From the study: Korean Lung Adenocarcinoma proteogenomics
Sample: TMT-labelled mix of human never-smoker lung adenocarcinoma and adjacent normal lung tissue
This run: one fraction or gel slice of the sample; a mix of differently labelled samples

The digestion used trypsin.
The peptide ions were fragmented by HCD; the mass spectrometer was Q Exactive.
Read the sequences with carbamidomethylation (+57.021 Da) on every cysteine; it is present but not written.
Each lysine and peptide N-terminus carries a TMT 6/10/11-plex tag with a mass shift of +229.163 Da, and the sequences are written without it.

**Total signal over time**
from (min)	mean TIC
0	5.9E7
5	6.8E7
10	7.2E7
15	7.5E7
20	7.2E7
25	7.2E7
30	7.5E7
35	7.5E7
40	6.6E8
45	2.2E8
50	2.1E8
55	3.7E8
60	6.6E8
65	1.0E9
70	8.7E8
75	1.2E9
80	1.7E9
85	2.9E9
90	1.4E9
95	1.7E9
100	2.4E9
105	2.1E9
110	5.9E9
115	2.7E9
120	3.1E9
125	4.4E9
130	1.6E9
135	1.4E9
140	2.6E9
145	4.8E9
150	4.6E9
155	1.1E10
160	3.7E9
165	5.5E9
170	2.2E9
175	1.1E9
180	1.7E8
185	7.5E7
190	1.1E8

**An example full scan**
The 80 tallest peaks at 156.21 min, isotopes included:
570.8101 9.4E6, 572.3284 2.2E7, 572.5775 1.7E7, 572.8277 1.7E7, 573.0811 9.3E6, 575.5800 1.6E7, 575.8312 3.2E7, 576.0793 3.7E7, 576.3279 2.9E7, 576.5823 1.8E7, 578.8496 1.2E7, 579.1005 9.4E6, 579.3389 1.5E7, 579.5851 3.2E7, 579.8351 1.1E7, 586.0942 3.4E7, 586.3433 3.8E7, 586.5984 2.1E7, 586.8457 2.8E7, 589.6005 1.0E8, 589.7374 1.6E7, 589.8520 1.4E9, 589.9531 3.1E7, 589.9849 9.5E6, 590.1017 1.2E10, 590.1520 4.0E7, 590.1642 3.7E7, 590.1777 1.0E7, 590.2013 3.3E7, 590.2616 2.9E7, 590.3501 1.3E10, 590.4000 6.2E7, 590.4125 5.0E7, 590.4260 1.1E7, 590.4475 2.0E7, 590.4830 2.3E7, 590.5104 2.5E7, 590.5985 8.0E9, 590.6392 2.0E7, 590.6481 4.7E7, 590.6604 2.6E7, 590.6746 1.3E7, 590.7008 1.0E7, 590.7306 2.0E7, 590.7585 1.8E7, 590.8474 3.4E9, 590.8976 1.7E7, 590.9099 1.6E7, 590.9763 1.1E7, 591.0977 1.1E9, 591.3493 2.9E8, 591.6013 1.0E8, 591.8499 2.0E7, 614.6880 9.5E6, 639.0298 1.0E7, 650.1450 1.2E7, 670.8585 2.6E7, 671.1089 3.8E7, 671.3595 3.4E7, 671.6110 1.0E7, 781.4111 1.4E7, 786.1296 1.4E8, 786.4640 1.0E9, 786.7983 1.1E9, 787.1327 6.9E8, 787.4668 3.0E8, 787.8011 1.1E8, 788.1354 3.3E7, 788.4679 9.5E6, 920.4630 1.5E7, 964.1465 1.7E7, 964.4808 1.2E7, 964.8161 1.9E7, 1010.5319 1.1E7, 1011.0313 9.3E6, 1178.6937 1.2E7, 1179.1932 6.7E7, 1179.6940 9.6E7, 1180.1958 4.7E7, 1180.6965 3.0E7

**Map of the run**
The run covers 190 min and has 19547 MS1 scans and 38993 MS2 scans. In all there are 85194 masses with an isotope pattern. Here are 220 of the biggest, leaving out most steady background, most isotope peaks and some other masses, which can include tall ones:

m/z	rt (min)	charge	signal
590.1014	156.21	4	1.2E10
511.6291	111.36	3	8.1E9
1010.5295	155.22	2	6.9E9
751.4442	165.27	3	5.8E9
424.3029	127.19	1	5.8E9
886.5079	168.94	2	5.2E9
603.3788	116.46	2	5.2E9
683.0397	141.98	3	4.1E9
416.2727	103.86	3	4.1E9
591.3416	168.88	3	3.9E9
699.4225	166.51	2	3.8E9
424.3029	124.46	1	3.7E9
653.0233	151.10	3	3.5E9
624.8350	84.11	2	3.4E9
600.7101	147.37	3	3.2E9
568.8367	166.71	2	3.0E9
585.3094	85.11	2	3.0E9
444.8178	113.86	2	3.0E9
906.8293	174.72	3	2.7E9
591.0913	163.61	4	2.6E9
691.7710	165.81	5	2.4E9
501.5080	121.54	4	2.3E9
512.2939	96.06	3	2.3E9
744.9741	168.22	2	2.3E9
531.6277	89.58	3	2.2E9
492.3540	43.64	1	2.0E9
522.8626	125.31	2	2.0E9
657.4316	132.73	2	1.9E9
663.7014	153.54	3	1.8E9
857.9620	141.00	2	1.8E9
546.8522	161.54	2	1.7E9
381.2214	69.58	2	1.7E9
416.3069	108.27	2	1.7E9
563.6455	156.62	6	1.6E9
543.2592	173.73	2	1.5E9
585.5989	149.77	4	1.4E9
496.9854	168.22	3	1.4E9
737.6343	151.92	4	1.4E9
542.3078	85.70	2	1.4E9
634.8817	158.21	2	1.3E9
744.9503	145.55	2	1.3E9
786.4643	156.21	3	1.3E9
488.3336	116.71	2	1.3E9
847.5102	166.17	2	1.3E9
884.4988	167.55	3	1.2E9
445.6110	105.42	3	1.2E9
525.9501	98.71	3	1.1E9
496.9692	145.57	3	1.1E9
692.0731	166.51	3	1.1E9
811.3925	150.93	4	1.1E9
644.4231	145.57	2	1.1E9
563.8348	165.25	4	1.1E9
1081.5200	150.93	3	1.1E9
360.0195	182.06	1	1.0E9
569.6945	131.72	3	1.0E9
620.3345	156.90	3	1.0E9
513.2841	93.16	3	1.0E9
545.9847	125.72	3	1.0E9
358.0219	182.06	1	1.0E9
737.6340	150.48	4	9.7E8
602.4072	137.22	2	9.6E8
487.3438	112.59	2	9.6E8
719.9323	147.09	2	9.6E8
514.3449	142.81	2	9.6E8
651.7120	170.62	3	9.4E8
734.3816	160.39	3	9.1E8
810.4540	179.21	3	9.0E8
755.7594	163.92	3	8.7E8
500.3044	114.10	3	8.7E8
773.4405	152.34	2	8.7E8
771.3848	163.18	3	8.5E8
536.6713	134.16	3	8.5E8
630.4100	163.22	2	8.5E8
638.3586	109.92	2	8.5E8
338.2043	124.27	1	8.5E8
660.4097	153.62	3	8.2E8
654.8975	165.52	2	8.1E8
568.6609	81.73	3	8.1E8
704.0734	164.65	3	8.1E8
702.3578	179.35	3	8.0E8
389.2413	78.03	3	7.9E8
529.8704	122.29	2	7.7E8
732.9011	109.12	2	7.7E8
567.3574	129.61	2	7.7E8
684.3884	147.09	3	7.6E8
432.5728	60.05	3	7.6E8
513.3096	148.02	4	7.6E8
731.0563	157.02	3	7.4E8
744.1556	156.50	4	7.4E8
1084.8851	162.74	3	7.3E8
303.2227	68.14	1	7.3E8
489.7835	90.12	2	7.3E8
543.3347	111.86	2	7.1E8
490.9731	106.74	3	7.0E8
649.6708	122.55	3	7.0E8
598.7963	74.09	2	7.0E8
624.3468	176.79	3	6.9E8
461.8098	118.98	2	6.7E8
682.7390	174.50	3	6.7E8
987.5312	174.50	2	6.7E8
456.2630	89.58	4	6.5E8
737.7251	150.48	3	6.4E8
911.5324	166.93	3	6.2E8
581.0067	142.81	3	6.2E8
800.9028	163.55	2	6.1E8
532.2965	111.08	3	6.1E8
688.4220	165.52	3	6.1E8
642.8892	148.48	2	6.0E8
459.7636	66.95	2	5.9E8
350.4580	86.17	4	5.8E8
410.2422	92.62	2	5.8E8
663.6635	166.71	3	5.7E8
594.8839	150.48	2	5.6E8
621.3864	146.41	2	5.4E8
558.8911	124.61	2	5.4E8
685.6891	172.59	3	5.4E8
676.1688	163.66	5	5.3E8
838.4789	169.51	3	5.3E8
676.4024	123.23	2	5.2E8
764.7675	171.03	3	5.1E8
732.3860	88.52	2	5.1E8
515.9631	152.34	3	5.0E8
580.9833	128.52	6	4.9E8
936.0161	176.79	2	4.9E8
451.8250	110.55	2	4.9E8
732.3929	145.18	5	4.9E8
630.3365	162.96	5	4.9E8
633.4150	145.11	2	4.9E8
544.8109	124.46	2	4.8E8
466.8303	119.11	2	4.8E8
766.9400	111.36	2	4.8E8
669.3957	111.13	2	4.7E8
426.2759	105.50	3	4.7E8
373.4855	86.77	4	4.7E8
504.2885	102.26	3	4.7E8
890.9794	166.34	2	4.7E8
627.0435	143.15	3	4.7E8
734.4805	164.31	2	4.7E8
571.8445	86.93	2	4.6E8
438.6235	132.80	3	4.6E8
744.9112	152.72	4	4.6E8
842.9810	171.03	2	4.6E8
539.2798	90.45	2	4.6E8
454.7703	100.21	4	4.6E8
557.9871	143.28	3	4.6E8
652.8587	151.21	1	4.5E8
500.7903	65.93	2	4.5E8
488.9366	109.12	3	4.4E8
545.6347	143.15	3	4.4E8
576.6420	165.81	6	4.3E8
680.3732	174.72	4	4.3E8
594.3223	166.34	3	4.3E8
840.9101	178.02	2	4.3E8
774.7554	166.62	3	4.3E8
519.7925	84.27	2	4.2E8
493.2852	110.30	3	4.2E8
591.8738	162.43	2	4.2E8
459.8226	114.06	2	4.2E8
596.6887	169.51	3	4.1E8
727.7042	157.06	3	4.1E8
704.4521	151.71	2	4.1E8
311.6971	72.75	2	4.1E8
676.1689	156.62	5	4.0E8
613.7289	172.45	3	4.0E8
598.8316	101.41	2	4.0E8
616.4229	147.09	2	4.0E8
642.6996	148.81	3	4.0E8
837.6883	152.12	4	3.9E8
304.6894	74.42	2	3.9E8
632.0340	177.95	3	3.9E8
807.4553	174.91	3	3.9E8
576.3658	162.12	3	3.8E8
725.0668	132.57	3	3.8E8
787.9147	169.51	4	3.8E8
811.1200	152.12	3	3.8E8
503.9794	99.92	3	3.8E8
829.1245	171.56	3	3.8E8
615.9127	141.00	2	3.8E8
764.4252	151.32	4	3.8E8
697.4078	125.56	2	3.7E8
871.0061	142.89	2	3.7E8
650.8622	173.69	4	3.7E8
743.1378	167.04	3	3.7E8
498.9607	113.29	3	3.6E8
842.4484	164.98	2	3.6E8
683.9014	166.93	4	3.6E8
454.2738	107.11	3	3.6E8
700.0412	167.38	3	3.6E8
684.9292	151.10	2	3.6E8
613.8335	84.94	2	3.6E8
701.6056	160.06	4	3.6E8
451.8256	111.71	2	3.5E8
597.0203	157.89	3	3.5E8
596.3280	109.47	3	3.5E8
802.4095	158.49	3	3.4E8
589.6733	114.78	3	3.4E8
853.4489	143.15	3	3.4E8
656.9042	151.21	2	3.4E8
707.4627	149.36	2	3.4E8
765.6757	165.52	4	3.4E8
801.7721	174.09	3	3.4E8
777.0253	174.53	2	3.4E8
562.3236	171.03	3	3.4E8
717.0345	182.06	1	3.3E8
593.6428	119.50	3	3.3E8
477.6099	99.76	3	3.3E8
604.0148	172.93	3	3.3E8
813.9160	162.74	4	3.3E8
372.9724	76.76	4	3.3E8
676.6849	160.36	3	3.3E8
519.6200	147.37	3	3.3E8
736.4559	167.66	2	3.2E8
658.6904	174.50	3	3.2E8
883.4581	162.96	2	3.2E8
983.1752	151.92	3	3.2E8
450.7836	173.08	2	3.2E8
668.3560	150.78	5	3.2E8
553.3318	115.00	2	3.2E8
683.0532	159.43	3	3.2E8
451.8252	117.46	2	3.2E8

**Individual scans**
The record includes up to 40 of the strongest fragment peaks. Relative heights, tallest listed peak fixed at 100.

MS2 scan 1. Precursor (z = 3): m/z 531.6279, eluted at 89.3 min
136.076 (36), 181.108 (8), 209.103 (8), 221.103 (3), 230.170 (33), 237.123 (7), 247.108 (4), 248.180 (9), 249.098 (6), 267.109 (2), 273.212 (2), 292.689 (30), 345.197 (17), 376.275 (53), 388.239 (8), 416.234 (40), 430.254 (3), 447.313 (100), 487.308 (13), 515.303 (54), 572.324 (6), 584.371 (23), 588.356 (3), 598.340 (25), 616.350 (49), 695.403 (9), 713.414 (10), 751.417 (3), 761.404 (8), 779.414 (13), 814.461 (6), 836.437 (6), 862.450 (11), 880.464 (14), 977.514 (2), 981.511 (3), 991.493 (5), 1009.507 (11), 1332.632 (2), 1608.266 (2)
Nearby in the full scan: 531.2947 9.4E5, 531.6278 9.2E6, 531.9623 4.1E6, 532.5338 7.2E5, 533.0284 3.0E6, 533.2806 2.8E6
Peptide call: DAVTYTEHAK
Assignment confidence: 99%
Peaks accounted for:
ion	m/z
y2	447.313
b3	515.303
y1	376.275
b4	616.350
b2	416.234
imm Y	136.076
tag ion	230.170
y3^2	292.689
b4-18	598.340
y3	584.371
b1	345.197
b6	880.464
b5	779.414
a3	487.308
b6-18	862.450
b7	1009.507
y4	713.414
y4-18	695.403
a2	388.239
b5-18	761.404
int. HA-28	181.108
int. HA	209.103
int. EH-18	249.098
y5	814.461
b7-18	991.493
a5	751.417
a4	588.356
a7	981.511
int. EH	267.109

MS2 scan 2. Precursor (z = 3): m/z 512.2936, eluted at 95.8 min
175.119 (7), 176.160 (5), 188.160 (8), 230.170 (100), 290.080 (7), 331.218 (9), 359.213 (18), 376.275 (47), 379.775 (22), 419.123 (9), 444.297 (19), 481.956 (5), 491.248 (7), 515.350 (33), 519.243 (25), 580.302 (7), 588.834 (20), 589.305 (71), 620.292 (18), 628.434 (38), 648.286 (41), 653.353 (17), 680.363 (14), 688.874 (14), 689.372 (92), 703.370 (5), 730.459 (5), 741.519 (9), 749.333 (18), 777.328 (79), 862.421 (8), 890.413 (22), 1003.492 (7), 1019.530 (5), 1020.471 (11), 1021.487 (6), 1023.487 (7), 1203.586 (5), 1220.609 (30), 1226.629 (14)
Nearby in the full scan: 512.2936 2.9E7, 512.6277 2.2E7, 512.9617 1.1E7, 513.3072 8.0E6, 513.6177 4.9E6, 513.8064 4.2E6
Peptide call: ECEEIIRK
Assignment confidence: 99%
Peaks accounted for:
ion	m/z
tag ion	230.170
b4	777.328
y1	376.275
b3	648.286
y3-17	628.434
y2-17	515.350
b2	519.243
y4^2	379.775
b5	890.413
y7^2	588.834
y5^2	444.297
a3	620.292
b1	359.213
a4	749.333
y4-17	741.519
int. CEE	419.123
a1	331.218
a5	862.421
a2	491.248
b7^2	580.302
b6	1003.492
int. CE	290.080

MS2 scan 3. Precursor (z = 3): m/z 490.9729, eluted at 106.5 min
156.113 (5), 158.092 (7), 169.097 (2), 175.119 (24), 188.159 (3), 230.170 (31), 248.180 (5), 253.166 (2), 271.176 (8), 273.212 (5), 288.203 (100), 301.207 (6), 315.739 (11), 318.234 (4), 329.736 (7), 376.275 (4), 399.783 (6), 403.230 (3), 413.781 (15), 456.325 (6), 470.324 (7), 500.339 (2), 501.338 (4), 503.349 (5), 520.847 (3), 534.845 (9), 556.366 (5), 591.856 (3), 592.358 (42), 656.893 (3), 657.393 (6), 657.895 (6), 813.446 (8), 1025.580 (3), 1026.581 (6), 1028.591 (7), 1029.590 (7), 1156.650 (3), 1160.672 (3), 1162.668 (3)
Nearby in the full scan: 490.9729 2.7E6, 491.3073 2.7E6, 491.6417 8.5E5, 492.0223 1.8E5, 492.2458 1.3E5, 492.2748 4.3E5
Peptide call: AKPALEDLR
Assignment confidence: 99%
Peaks accounted for:
ion	m/z
y2	288.203
b7^2	592.358
tag ion	230.170
y1	175.119
b4^2	413.781
b6^2	534.845
y2-17	271.176
y7	813.446
y1-17	158.092
b5^2	470.324
b2^2	329.736
b1	301.207
a1	273.212
y3	403.230
int. PA	169.097

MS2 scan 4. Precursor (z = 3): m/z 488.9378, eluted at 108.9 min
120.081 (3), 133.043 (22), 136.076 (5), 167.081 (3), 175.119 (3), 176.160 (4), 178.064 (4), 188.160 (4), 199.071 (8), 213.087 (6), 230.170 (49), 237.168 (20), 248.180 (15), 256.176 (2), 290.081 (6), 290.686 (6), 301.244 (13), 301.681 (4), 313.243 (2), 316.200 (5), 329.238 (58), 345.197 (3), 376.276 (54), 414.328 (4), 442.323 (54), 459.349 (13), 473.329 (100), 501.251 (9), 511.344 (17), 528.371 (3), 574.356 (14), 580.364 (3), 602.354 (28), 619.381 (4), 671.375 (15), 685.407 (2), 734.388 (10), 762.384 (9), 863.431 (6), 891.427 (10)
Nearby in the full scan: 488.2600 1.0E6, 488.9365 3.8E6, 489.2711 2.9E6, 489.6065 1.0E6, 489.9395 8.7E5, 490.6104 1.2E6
Peptide call: VLCCETPK
Assignment confidence: 99%
Peaks accounted for:
ion	m/z
y2	473.329
b1	329.238
y1	376.276
b2	442.323
tag ion	230.170
b3	602.354
imm C(cam)	133.043
y2^2	237.168
a3	574.356
a1	301.244
a4	734.388
b5	891.427
b4	762.384
int. CE	290.081
a5	863.431
a2	414.328
y4-18	685.407

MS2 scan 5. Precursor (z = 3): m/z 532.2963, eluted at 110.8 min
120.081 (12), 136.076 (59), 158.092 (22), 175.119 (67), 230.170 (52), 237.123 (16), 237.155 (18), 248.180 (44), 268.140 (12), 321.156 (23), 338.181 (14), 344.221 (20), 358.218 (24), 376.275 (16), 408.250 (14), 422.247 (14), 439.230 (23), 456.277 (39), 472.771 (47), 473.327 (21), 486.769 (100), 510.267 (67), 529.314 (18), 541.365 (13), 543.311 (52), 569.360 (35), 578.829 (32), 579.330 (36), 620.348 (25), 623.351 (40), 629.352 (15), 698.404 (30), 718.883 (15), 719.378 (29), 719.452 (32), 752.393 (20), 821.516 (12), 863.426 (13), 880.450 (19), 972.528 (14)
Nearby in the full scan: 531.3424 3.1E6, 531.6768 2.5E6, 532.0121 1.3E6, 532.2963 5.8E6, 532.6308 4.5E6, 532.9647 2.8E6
Peptide call: SRLEQEIATYR
Assignment confidence: 99%
Peaks accounted for:
ion	m/z
b6^2	486.769
y4	510.267
y1	175.119
imm Y	136.076
b7^2	543.311
tag ion	230.170
y5	623.351
b2-17	456.277
b8^2+i	579.330
b3-17	569.360
b8^2	578.829
b4-17	698.404
b9-18^2	620.348
b4^2	358.218
y2-17	321.156
y3	439.230
y1-17	158.092
y6	752.393
y7	880.450
b2^2	237.155
b9^2	629.352
b5^2	422.247
b6	972.528
y2	338.181
y7-17	863.426

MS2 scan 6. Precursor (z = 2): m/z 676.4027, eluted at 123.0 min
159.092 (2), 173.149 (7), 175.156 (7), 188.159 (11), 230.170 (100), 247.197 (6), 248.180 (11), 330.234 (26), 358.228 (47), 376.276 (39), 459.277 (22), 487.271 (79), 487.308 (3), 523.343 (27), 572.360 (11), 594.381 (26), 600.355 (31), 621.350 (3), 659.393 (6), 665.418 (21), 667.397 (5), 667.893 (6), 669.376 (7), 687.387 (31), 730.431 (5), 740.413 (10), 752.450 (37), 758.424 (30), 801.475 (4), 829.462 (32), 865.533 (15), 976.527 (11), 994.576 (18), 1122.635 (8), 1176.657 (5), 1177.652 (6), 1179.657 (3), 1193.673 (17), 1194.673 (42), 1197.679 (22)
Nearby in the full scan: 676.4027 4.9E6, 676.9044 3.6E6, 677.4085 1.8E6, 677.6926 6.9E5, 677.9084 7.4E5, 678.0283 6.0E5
Peptide call: QEISAAFK
Assignment confidence: 99%
Peaks accounted for:
ion	m/z
tag ion	230.170
b2	487.271
b1	358.228
y1	376.276
y5	752.450
b6	829.462
b3	600.355
b4	687.387
b5	758.424
y2	523.343
a1	330.234
y3	594.381
a2	459.277
y4	665.418
y7	994.576
y6	865.533
a3	572.360
b7	976.527
b5-18	740.413
b4-18	669.376
p-17^2	667.893
a4	659.393
p-18^2	667.397
a5	730.431

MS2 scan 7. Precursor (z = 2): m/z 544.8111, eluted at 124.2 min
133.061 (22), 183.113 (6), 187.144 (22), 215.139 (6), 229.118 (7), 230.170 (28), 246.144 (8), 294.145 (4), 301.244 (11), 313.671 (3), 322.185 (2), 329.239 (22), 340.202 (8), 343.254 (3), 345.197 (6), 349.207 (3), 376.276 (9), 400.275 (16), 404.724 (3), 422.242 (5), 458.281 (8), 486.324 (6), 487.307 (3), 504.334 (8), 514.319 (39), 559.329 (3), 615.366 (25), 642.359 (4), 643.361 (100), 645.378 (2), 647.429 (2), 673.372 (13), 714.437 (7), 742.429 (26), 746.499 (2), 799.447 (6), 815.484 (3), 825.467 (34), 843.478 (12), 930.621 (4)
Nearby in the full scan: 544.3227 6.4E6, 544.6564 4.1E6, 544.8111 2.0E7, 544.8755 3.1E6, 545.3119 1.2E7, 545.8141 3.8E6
Peptide call: VANEVTLN
Assignment confidence: 99%
Peaks accounted for:
ion	m/z
b4	643.361
b3	514.319
b6-18	825.467
tag ion	230.170
b5	742.429
a4	615.366
int. TL-28	187.144
y1	133.061
b1	329.239
b2	400.275
b6	843.478
a1	301.244
y2	246.144
a5	714.437
y2-17	229.118
a3	486.324
int. TL	215.139
a6	815.484

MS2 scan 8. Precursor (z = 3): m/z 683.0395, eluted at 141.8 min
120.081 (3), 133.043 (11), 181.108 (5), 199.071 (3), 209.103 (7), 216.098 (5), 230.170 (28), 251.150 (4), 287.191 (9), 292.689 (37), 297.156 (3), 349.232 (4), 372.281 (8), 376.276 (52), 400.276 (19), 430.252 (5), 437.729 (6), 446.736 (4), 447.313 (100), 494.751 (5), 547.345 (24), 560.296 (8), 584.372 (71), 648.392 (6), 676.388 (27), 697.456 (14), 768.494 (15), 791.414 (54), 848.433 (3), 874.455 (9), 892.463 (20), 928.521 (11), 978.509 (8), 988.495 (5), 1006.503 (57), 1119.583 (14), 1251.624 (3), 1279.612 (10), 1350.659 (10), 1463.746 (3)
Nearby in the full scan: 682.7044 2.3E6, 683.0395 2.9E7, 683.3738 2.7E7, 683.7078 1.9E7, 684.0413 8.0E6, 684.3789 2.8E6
Peptide call: GLFEDTNLCAIHAK
Assignment confidence: 99%
Peaks accounted for:
ion	m/z
y2	447.313
y3	584.372
b7	1006.503
b5	791.414
y1	376.276
y3^2	292.689
tag ion	230.170
b4	676.388
b3	547.345
b6	892.463
b2	400.276
y5	768.494
y4	697.456
b8	1119.583
y6	928.521
imm C(cam)	133.043
b9	1279.612
b10	1350.659
b6-18	874.455
b1	287.191
a7	978.509
a2	372.281
int. HA	209.103
a4	648.392
b7-18	988.495
int. TN	216.098
int. HA-28	181.108
int. IH	251.150
y4^2	349.232
b11	1463.746
imm F	120.081
a9	1251.624

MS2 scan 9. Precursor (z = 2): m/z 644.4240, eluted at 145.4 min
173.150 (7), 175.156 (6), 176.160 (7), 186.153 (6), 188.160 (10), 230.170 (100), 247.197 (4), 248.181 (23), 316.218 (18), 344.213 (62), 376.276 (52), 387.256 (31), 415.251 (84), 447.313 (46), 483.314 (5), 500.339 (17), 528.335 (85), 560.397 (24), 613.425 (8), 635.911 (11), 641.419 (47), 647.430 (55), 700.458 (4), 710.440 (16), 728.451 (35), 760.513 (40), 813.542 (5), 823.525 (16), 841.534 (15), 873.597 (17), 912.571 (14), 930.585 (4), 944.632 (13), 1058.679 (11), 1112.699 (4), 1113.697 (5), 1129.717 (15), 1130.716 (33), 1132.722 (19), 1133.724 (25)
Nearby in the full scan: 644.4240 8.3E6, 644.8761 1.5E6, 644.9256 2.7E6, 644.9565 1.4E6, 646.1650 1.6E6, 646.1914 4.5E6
Peptide call: NALLSLAK
Assignment confidence: 99%
Peaks accounted for:
ion	m/z
tag ion	230.170
b3	528.335
b2	415.251
b1	344.213
y4	647.430
y1	376.276
b4	641.419
y2	447.313
y5	760.513
b5	728.451
a2	387.256
y3	560.397
a1	316.218
y6	873.597
a3	500.339
b6-18	823.525
b5-18	710.440
b6	841.534
b7	912.571
y7	944.632
p-17^2	635.911
a4	613.425
a6	813.542
a5	700.458

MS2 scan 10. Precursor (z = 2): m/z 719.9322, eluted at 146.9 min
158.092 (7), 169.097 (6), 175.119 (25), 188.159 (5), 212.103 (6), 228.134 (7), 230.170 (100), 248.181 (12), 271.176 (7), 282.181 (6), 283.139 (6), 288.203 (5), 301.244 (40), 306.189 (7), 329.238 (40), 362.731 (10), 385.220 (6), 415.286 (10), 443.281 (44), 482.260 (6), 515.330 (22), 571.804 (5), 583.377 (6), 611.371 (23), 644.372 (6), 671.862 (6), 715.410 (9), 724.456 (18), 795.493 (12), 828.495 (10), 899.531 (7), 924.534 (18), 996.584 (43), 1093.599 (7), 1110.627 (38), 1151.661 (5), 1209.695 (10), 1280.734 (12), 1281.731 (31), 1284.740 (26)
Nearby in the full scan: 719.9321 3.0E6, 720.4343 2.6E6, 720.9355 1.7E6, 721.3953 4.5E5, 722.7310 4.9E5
Peptide call: VNPALAELNLR
Assignment confidence: 99%
Peaks accounted for:
ion	m/z
tag ion	230.170
b2	443.281
y9	996.584
b1	329.238
a1	301.244
y10	1110.627
y1	175.119
b4	611.371
y4	515.330
b7	924.534
b5	724.456
b6	795.493
y7	828.495
a2	415.286
y6	715.410
int. LN	228.134
y10-17	1093.599
y8	899.531
y1-17	158.092
y2-17	271.176
int. NPA	283.139
y3-17	385.220
int. PA	169.097
a4	583.377
y5	644.372
int. PAL	282.181
int. NP	212.103
int. PALAE	482.260
b9	1151.661
y2	288.203

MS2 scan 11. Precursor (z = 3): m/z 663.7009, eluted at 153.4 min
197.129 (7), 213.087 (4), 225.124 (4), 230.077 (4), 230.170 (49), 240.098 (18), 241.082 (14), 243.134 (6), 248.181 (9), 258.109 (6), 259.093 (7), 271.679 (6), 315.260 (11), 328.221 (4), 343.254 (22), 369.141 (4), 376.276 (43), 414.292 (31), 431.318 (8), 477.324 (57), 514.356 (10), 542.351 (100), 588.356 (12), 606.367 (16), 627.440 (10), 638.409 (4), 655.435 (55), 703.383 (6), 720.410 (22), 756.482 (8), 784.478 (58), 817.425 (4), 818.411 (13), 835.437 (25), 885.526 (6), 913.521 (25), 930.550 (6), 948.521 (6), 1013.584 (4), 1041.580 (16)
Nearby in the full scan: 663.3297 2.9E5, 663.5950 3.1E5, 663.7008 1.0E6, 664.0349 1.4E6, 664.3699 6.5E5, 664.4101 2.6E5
Peptide call: IAQLEEQLDNETK
Assignment confidence: 99%
Peaks accounted for:
ion	m/z
b3	542.351
b5	784.478
y2	477.324
b4	655.435
tag ion	230.170
y1	376.276
b2	414.292
b6	913.521
y5	835.437
b1	343.254
y4	720.410
int. EQ-18	240.098
b7	1041.580
y3	606.367
int. EE-18	241.082
y5-17	818.411
y3-18	588.356
a1	315.260
a3	514.356
a4	627.440
a5	756.482
int. EE	259.093
int. EQ	258.109
int. LE	243.134
y6	948.521
a6	885.526
y4-17	703.383
b4-17	638.409
a7	1013.584
y5-18	817.425
int. DN	230.077
int. LE-18	225.124

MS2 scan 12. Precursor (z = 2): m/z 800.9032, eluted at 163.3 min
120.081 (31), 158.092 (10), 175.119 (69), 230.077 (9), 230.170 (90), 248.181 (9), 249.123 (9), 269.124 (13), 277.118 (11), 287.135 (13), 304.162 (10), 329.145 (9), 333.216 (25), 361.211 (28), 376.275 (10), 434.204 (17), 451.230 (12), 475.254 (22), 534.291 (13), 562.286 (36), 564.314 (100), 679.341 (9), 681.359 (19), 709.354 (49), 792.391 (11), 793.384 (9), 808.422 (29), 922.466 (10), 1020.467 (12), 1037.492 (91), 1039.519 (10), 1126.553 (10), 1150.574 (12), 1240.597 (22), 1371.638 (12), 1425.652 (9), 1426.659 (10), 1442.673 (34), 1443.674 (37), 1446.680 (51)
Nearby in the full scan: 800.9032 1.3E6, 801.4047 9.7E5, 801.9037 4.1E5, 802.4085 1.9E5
Peptide call: MNSFVNDIFER
Assignment confidence: 99%
Peaks accounted for:
ion	m/z
y4	564.314
b7	1037.492
tag ion	230.170
y1	175.119
b4	709.354
b3	562.286
imm F	120.081
b5	808.422
b1	361.211
a1	333.216
y10	1240.597
b2	475.254
a4	681.359
y3-17	434.204
a3	534.291
y2-17	287.135
y3	451.230
b8	1150.574
b7-17	1020.467
p-17^2	792.391
int. FE	277.118
y1-17	158.092
y2	304.162
y9	1126.553
b6	922.466
y8	1039.519
int. ND	230.077
int. FE-28	249.123
y5	679.341
y6	793.384
int. VND	329.145

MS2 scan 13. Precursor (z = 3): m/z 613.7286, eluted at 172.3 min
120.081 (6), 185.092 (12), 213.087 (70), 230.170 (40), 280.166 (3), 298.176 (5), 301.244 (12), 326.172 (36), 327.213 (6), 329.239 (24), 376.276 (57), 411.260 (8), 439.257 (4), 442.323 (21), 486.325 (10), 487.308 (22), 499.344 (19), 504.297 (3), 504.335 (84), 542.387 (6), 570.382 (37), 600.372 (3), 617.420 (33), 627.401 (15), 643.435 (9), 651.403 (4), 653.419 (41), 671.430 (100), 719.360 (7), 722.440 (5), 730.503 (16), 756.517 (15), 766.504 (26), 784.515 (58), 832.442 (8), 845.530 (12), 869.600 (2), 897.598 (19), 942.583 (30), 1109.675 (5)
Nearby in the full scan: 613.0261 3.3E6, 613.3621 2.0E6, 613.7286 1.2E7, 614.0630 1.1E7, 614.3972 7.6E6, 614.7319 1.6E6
Peptide call: VLGATLLPDLIQK
Assignment confidence: 99%
Peaks accounted for:
ion	m/z
b5	671.430
y2	504.335
int. PD	213.087
b6	784.515
y1	376.276
b5-18	653.419
tag ion	230.170
b4	570.382
int. LPD	326.172
y3	617.420
y6	942.583
b6-18	766.504
b1	329.239
y2-17	487.308
b2	442.323
b7	897.598
b3	499.344
y4	730.503
a6	756.517
y5	845.530
int. PD-28	185.092
a1	301.244
y2-18	486.325
a5	643.435
a4	542.387
b9	1109.675
int. LLPD	439.257
a7	869.600

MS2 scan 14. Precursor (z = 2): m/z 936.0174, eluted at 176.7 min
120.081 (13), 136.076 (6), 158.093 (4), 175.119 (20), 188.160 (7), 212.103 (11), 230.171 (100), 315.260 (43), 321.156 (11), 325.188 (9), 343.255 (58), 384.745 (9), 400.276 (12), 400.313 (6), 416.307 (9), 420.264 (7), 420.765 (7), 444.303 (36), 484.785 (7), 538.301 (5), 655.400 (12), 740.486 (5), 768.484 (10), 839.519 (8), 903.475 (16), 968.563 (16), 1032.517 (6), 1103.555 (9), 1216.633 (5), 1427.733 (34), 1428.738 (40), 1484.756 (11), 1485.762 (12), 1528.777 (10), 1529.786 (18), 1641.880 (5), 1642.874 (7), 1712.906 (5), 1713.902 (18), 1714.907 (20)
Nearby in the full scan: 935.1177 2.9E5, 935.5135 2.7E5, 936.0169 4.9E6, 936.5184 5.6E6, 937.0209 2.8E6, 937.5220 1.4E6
Peptide call: ITPNLAEFAFSLYR
Assignment confidence: 99%
Peaks accounted for:
ion	m/z
tag ion	230.171
b1	343.255
a1	315.260
y12+i	1428.738
b2	444.303
y12	1427.733
y1	175.119
y13+i	1529.786
y7	903.475
b7	968.563
imm F	120.081
b4	655.400
int. PN	212.103
y2-17	321.156
y13	1528.777
b5	768.484
a2	416.307
y9	1103.555
int. PNL	325.188
b6	839.519
y8	1032.517
imm Y	136.076
y10	1216.633
a5	740.486
y4	538.301
y1-17	158.093

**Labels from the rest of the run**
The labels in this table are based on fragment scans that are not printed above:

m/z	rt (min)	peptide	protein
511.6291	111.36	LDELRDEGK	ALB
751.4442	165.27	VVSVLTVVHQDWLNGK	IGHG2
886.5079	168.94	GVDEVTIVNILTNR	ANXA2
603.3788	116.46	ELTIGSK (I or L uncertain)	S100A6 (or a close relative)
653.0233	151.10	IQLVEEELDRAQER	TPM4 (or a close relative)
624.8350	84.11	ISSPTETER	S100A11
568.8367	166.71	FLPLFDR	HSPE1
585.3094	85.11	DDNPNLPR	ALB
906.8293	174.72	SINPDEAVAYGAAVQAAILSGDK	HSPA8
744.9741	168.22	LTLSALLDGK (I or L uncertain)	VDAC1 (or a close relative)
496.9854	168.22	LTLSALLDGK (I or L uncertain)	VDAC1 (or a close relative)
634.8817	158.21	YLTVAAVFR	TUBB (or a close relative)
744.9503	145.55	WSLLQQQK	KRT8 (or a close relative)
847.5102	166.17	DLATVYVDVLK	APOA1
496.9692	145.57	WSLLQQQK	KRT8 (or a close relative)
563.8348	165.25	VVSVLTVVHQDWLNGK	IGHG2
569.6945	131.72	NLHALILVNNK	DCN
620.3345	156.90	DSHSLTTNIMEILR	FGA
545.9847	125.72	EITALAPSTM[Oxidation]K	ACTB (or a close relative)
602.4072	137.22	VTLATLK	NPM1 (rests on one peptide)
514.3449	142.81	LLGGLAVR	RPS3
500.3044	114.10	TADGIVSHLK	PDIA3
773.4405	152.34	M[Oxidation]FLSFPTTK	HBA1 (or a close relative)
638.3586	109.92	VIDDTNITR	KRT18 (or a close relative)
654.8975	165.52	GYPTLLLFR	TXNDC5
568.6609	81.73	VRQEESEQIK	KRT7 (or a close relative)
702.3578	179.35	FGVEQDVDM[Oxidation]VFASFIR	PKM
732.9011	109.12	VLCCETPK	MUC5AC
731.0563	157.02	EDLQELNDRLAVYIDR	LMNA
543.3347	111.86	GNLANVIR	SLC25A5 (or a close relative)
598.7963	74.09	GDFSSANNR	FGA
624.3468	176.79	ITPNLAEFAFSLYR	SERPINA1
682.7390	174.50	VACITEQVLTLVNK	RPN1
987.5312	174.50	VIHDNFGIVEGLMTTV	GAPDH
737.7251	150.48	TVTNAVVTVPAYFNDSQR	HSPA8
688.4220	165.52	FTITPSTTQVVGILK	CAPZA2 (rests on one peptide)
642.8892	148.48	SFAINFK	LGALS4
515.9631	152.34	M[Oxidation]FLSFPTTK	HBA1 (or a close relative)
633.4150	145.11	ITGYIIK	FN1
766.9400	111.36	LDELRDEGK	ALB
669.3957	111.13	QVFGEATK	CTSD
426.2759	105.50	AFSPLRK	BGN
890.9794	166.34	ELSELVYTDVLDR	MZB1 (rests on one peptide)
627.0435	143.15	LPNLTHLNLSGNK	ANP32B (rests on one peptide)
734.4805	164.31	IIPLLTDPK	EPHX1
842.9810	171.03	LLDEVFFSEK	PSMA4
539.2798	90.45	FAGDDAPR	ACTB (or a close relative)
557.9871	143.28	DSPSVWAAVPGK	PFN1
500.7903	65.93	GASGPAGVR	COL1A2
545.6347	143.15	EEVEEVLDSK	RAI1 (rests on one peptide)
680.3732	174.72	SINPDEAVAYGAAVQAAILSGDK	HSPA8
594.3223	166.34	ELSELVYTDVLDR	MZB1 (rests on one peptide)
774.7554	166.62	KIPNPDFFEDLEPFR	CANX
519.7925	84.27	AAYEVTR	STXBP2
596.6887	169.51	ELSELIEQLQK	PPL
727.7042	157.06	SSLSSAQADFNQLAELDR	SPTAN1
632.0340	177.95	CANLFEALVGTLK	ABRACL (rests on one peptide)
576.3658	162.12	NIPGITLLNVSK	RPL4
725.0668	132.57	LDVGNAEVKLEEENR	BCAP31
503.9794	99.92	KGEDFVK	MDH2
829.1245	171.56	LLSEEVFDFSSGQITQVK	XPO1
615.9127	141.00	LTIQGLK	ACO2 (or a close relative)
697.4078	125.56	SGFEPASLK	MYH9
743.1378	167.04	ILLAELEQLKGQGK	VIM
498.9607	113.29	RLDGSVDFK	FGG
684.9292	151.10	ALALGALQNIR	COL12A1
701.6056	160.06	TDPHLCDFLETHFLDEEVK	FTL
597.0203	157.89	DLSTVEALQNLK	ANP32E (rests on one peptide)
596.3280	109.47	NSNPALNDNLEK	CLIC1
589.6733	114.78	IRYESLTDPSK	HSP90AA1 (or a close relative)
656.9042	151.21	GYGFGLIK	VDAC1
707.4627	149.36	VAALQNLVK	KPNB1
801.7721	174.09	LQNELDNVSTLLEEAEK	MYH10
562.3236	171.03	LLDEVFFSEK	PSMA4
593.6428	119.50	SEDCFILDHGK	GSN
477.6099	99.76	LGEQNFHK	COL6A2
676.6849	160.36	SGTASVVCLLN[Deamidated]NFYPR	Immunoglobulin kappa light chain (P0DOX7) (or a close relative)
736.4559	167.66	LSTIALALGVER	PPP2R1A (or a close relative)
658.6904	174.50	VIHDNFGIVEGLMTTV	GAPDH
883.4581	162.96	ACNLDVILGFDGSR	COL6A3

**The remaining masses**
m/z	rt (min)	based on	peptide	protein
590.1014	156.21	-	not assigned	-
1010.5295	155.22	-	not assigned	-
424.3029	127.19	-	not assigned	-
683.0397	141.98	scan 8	GLFEDTNLCAIHAK	H3-3A (or a close relative)
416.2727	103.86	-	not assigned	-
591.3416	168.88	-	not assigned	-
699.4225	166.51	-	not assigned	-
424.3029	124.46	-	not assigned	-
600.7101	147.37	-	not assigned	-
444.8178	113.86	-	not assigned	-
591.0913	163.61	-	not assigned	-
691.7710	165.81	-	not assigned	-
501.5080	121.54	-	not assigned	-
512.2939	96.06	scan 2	ECEEIIRK	FGB
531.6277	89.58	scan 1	DAVTYTEHAK	H4C1
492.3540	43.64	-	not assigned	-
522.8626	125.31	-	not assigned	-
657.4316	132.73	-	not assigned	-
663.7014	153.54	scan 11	IAQLEEQLDNETK	MYH9
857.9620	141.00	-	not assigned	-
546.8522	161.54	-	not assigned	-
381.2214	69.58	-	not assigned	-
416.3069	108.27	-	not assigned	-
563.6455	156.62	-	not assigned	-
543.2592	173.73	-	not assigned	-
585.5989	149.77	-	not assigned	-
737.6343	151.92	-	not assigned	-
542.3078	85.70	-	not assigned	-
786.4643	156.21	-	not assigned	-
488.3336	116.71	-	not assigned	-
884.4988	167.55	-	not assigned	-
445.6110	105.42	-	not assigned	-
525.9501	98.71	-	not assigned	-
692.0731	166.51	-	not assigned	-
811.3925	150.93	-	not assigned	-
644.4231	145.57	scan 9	NALLSLAK	ANXA1
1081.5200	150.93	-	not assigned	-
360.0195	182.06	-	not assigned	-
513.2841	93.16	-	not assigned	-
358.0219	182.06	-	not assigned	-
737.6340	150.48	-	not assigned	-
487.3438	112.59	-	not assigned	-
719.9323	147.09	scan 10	VNPALAELNLR	RNH1
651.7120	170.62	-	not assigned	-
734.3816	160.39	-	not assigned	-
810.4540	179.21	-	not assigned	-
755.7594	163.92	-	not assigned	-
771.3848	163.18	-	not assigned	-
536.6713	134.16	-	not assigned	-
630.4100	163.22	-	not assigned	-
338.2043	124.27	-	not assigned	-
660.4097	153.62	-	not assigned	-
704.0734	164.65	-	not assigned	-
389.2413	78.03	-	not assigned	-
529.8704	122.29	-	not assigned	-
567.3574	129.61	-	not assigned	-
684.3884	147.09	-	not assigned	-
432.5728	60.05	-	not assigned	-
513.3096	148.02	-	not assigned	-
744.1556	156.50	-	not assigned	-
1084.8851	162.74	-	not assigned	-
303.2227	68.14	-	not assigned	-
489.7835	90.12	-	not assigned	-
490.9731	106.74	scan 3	AKPALEDLR	APOA1
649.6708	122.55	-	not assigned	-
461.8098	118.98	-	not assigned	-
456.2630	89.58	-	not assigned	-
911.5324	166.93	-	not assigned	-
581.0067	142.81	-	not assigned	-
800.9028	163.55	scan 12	MNSFVNDIFER	H2BC17 (or a close relative)
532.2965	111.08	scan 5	SRLEQEIATYR	KRT19 (or a close relative)
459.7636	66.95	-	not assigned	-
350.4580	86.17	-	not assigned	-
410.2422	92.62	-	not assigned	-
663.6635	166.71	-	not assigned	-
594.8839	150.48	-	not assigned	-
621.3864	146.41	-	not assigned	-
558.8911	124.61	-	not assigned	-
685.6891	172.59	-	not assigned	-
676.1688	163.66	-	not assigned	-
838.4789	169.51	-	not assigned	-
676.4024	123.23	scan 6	QEISAAFK	ANXA5
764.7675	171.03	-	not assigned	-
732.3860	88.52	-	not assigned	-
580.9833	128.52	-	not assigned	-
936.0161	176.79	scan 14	ITPNLAEFAFSLYR	SERPINA1
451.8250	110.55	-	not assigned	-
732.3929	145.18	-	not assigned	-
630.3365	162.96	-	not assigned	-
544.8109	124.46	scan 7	VANEVTLN	LUM
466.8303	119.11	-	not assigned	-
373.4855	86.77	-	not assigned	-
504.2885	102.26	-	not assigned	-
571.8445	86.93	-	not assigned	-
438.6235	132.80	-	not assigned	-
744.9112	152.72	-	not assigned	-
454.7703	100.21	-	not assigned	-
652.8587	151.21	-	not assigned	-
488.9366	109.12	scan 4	VLCCETPK	MUC5AC
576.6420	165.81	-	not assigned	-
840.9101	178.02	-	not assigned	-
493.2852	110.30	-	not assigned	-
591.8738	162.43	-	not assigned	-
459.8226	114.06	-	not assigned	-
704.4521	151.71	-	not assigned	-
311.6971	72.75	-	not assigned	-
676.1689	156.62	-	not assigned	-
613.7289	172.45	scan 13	VLGATLLPDLIQK	NPEPPS
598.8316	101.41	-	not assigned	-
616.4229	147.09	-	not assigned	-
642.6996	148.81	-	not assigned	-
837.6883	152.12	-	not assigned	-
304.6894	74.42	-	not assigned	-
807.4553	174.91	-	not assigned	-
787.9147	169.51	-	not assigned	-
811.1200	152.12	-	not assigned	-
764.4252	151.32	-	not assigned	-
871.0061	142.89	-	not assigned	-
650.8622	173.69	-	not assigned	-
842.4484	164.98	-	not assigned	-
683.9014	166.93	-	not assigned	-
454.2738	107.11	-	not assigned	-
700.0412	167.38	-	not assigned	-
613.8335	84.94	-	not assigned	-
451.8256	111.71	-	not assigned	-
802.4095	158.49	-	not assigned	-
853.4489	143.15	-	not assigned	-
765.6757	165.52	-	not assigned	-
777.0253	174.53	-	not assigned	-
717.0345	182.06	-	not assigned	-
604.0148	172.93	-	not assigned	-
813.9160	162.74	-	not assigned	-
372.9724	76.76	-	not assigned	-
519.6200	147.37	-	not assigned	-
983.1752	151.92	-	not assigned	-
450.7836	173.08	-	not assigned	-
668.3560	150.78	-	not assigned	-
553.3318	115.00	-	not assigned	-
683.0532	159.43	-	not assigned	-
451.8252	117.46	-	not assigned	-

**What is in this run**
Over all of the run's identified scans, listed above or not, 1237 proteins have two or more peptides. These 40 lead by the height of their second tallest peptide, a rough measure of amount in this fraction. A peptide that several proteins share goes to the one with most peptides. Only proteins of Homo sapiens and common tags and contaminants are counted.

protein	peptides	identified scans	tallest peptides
Albumin (ALB, P02768)	51	128	8.1E9 3.0E9 2.0E9
Actin, cytoplasmic 1 (ACTB, P60709)	23	56	1.8E9 1.0E9 4.6E8
Fibrinogen alpha chain (FGA, P02671)	14	27	1.0E9 7.0E8 5.0E7
Apolipoprotein A-I (APOA1, P02647)	8	14	1.3E9 7.0E8 3.0E7
Heat shock cognate 71 kDa protein (HSPA8, P11142)	10	16	2.7E9 6.4E8 7.9E7
Histone H2B type 1-O (H2BC17, P23527) (or a close relative)	6	14	6.1E8 4.4E8 2.2E6
Myosin-9 (MYH9, P35579)	32	50	1.8E9 3.7E8 2.0E8
Non-selective voltage-gated ion channel VDAC1 (VDAC1, P21796)	4	12	2.3E9 3.4E8 2.4E8
Collagen alpha-3(VI) chain (COL6A3, P12111)	22	31	3.2E8 3.1E8 6.4E7
Proteasome subunit alpha type-4 (PSMA4, P25789)	4	7	4.6E8 3.1E8 5.7E7
Vimentin (VIM, P08670)	20	27	3.7E8 2.9E8 1.9E8
Pyruvate kinase PKM (PKM, P14618)	18	26	8.0E8 2.5E8 1.7E8
Annexin A2 (ANXA2, P07355)	12	24	5.2E9 2.4E8 9.5E7
Aminopeptidase B (RNPEP, Q9H4A4)	7	10	3.1E8 2.1E8 1.2E8
ATP synthase F(1) complex subunit alpha, mitochondrial (ATP5F1A, P25705)	3	6	2.3E8 2.0E8 3.7E6
Fibronectin (FN1, P02751)	27	41	4.9E8 1.9E8 1.6E8
Keratin, type I cytoskeletal 19 (KRT19, P08727)	16	25	6.1E8 1.8E8 9.1E7
Annexin A5 (ANXA5, P08758)	6	15	5.2E8 1.8E8 1.7E8
Cathepsin D (CTSD, P07339)	6	12	4.7E8 1.7E8 9.4E7
Thioredoxin domain-containing protein 5 (TXNDC5, Q8NBS9)	9	11	8.1E8 1.7E8 8.8E7
Histone H3.3 (H3-3A, P84243) (or a close relative)	3	7	4.1E9 1.7E8 4.1E7
Small ribosomal subunit protein uS9 (RPS16, P62249)	2	2	2.1E8 1.7E8
Spectrin alpha chain, non-erythrocytic 1 (SPTAN1, Q13813)	21	30	4.1E8 1.6E8 1.4E8
Endoplasmin (HSP90B1, P14625)	18	24	3.9E8 1.6E8 1.1E7
Gelsolin (GSN, P06396)	9	15	3.3E8 1.6E8 1.0E8
Protein disulfide-isomerase A4 (PDIA4, P13667)	10	20	1.9E8 1.5E8 1.1E8
Collagen alpha-1(I) chain (COL1A1, P02452)	11	17	2.4E8 1.5E8 3.2E7
Filamin-A (FLNA, P21333)	15	20	2.0E8 1.4E8 2.5E7
Malate dehydrogenase, mitochondrial (MDH2, P40926)	4	17	3.8E8 1.4E8 4.8E7
Prelamin-A/C (LMNA, P02545)	10	13	7.4E8 1.4E8 2.0E7
D-dopachrome decarboxylase (DDT, P30046)	3	4	2.0E8 1.4E8 1.5E6
Collagen alpha-2(VI) chain (COL6A2, P12110)	13	18	3.3E8 1.3E8 3.5E7
Heat shock protein HSP 90-alpha (HSP90AA1, P07900)	9	11	3.4E8 1.3E8 1.9E7
Plectin (PLEC, Q15149)	39	58	1.6E8 1.2E8 1.1E8
Clathrin heavy chain 1 (CLTC, Q00610)	14	15	1.6E8 1.2E8 2.7E7
Complement factor B (CFB, P00751)	8	11	1.6E8 1.2E8 3.3E6
6-phosphogluconate dehydrogenase, decarboxylating (PGD, P52209)	3	6	2.4E8 1.2E8 7.3E7
Sepiapterin reductase (SPR, P35270)	2	4	1.8E8 1.2E8
Keratin, type II cytoskeletal 8 (KRT8, P05787)	12	20	1.3E9 1.1E8 6.6E7
Heat shock 70 kDa protein 1A (HSPA1A, P0DMV8)	7	13	2.0E8 1.1E8 2.7E7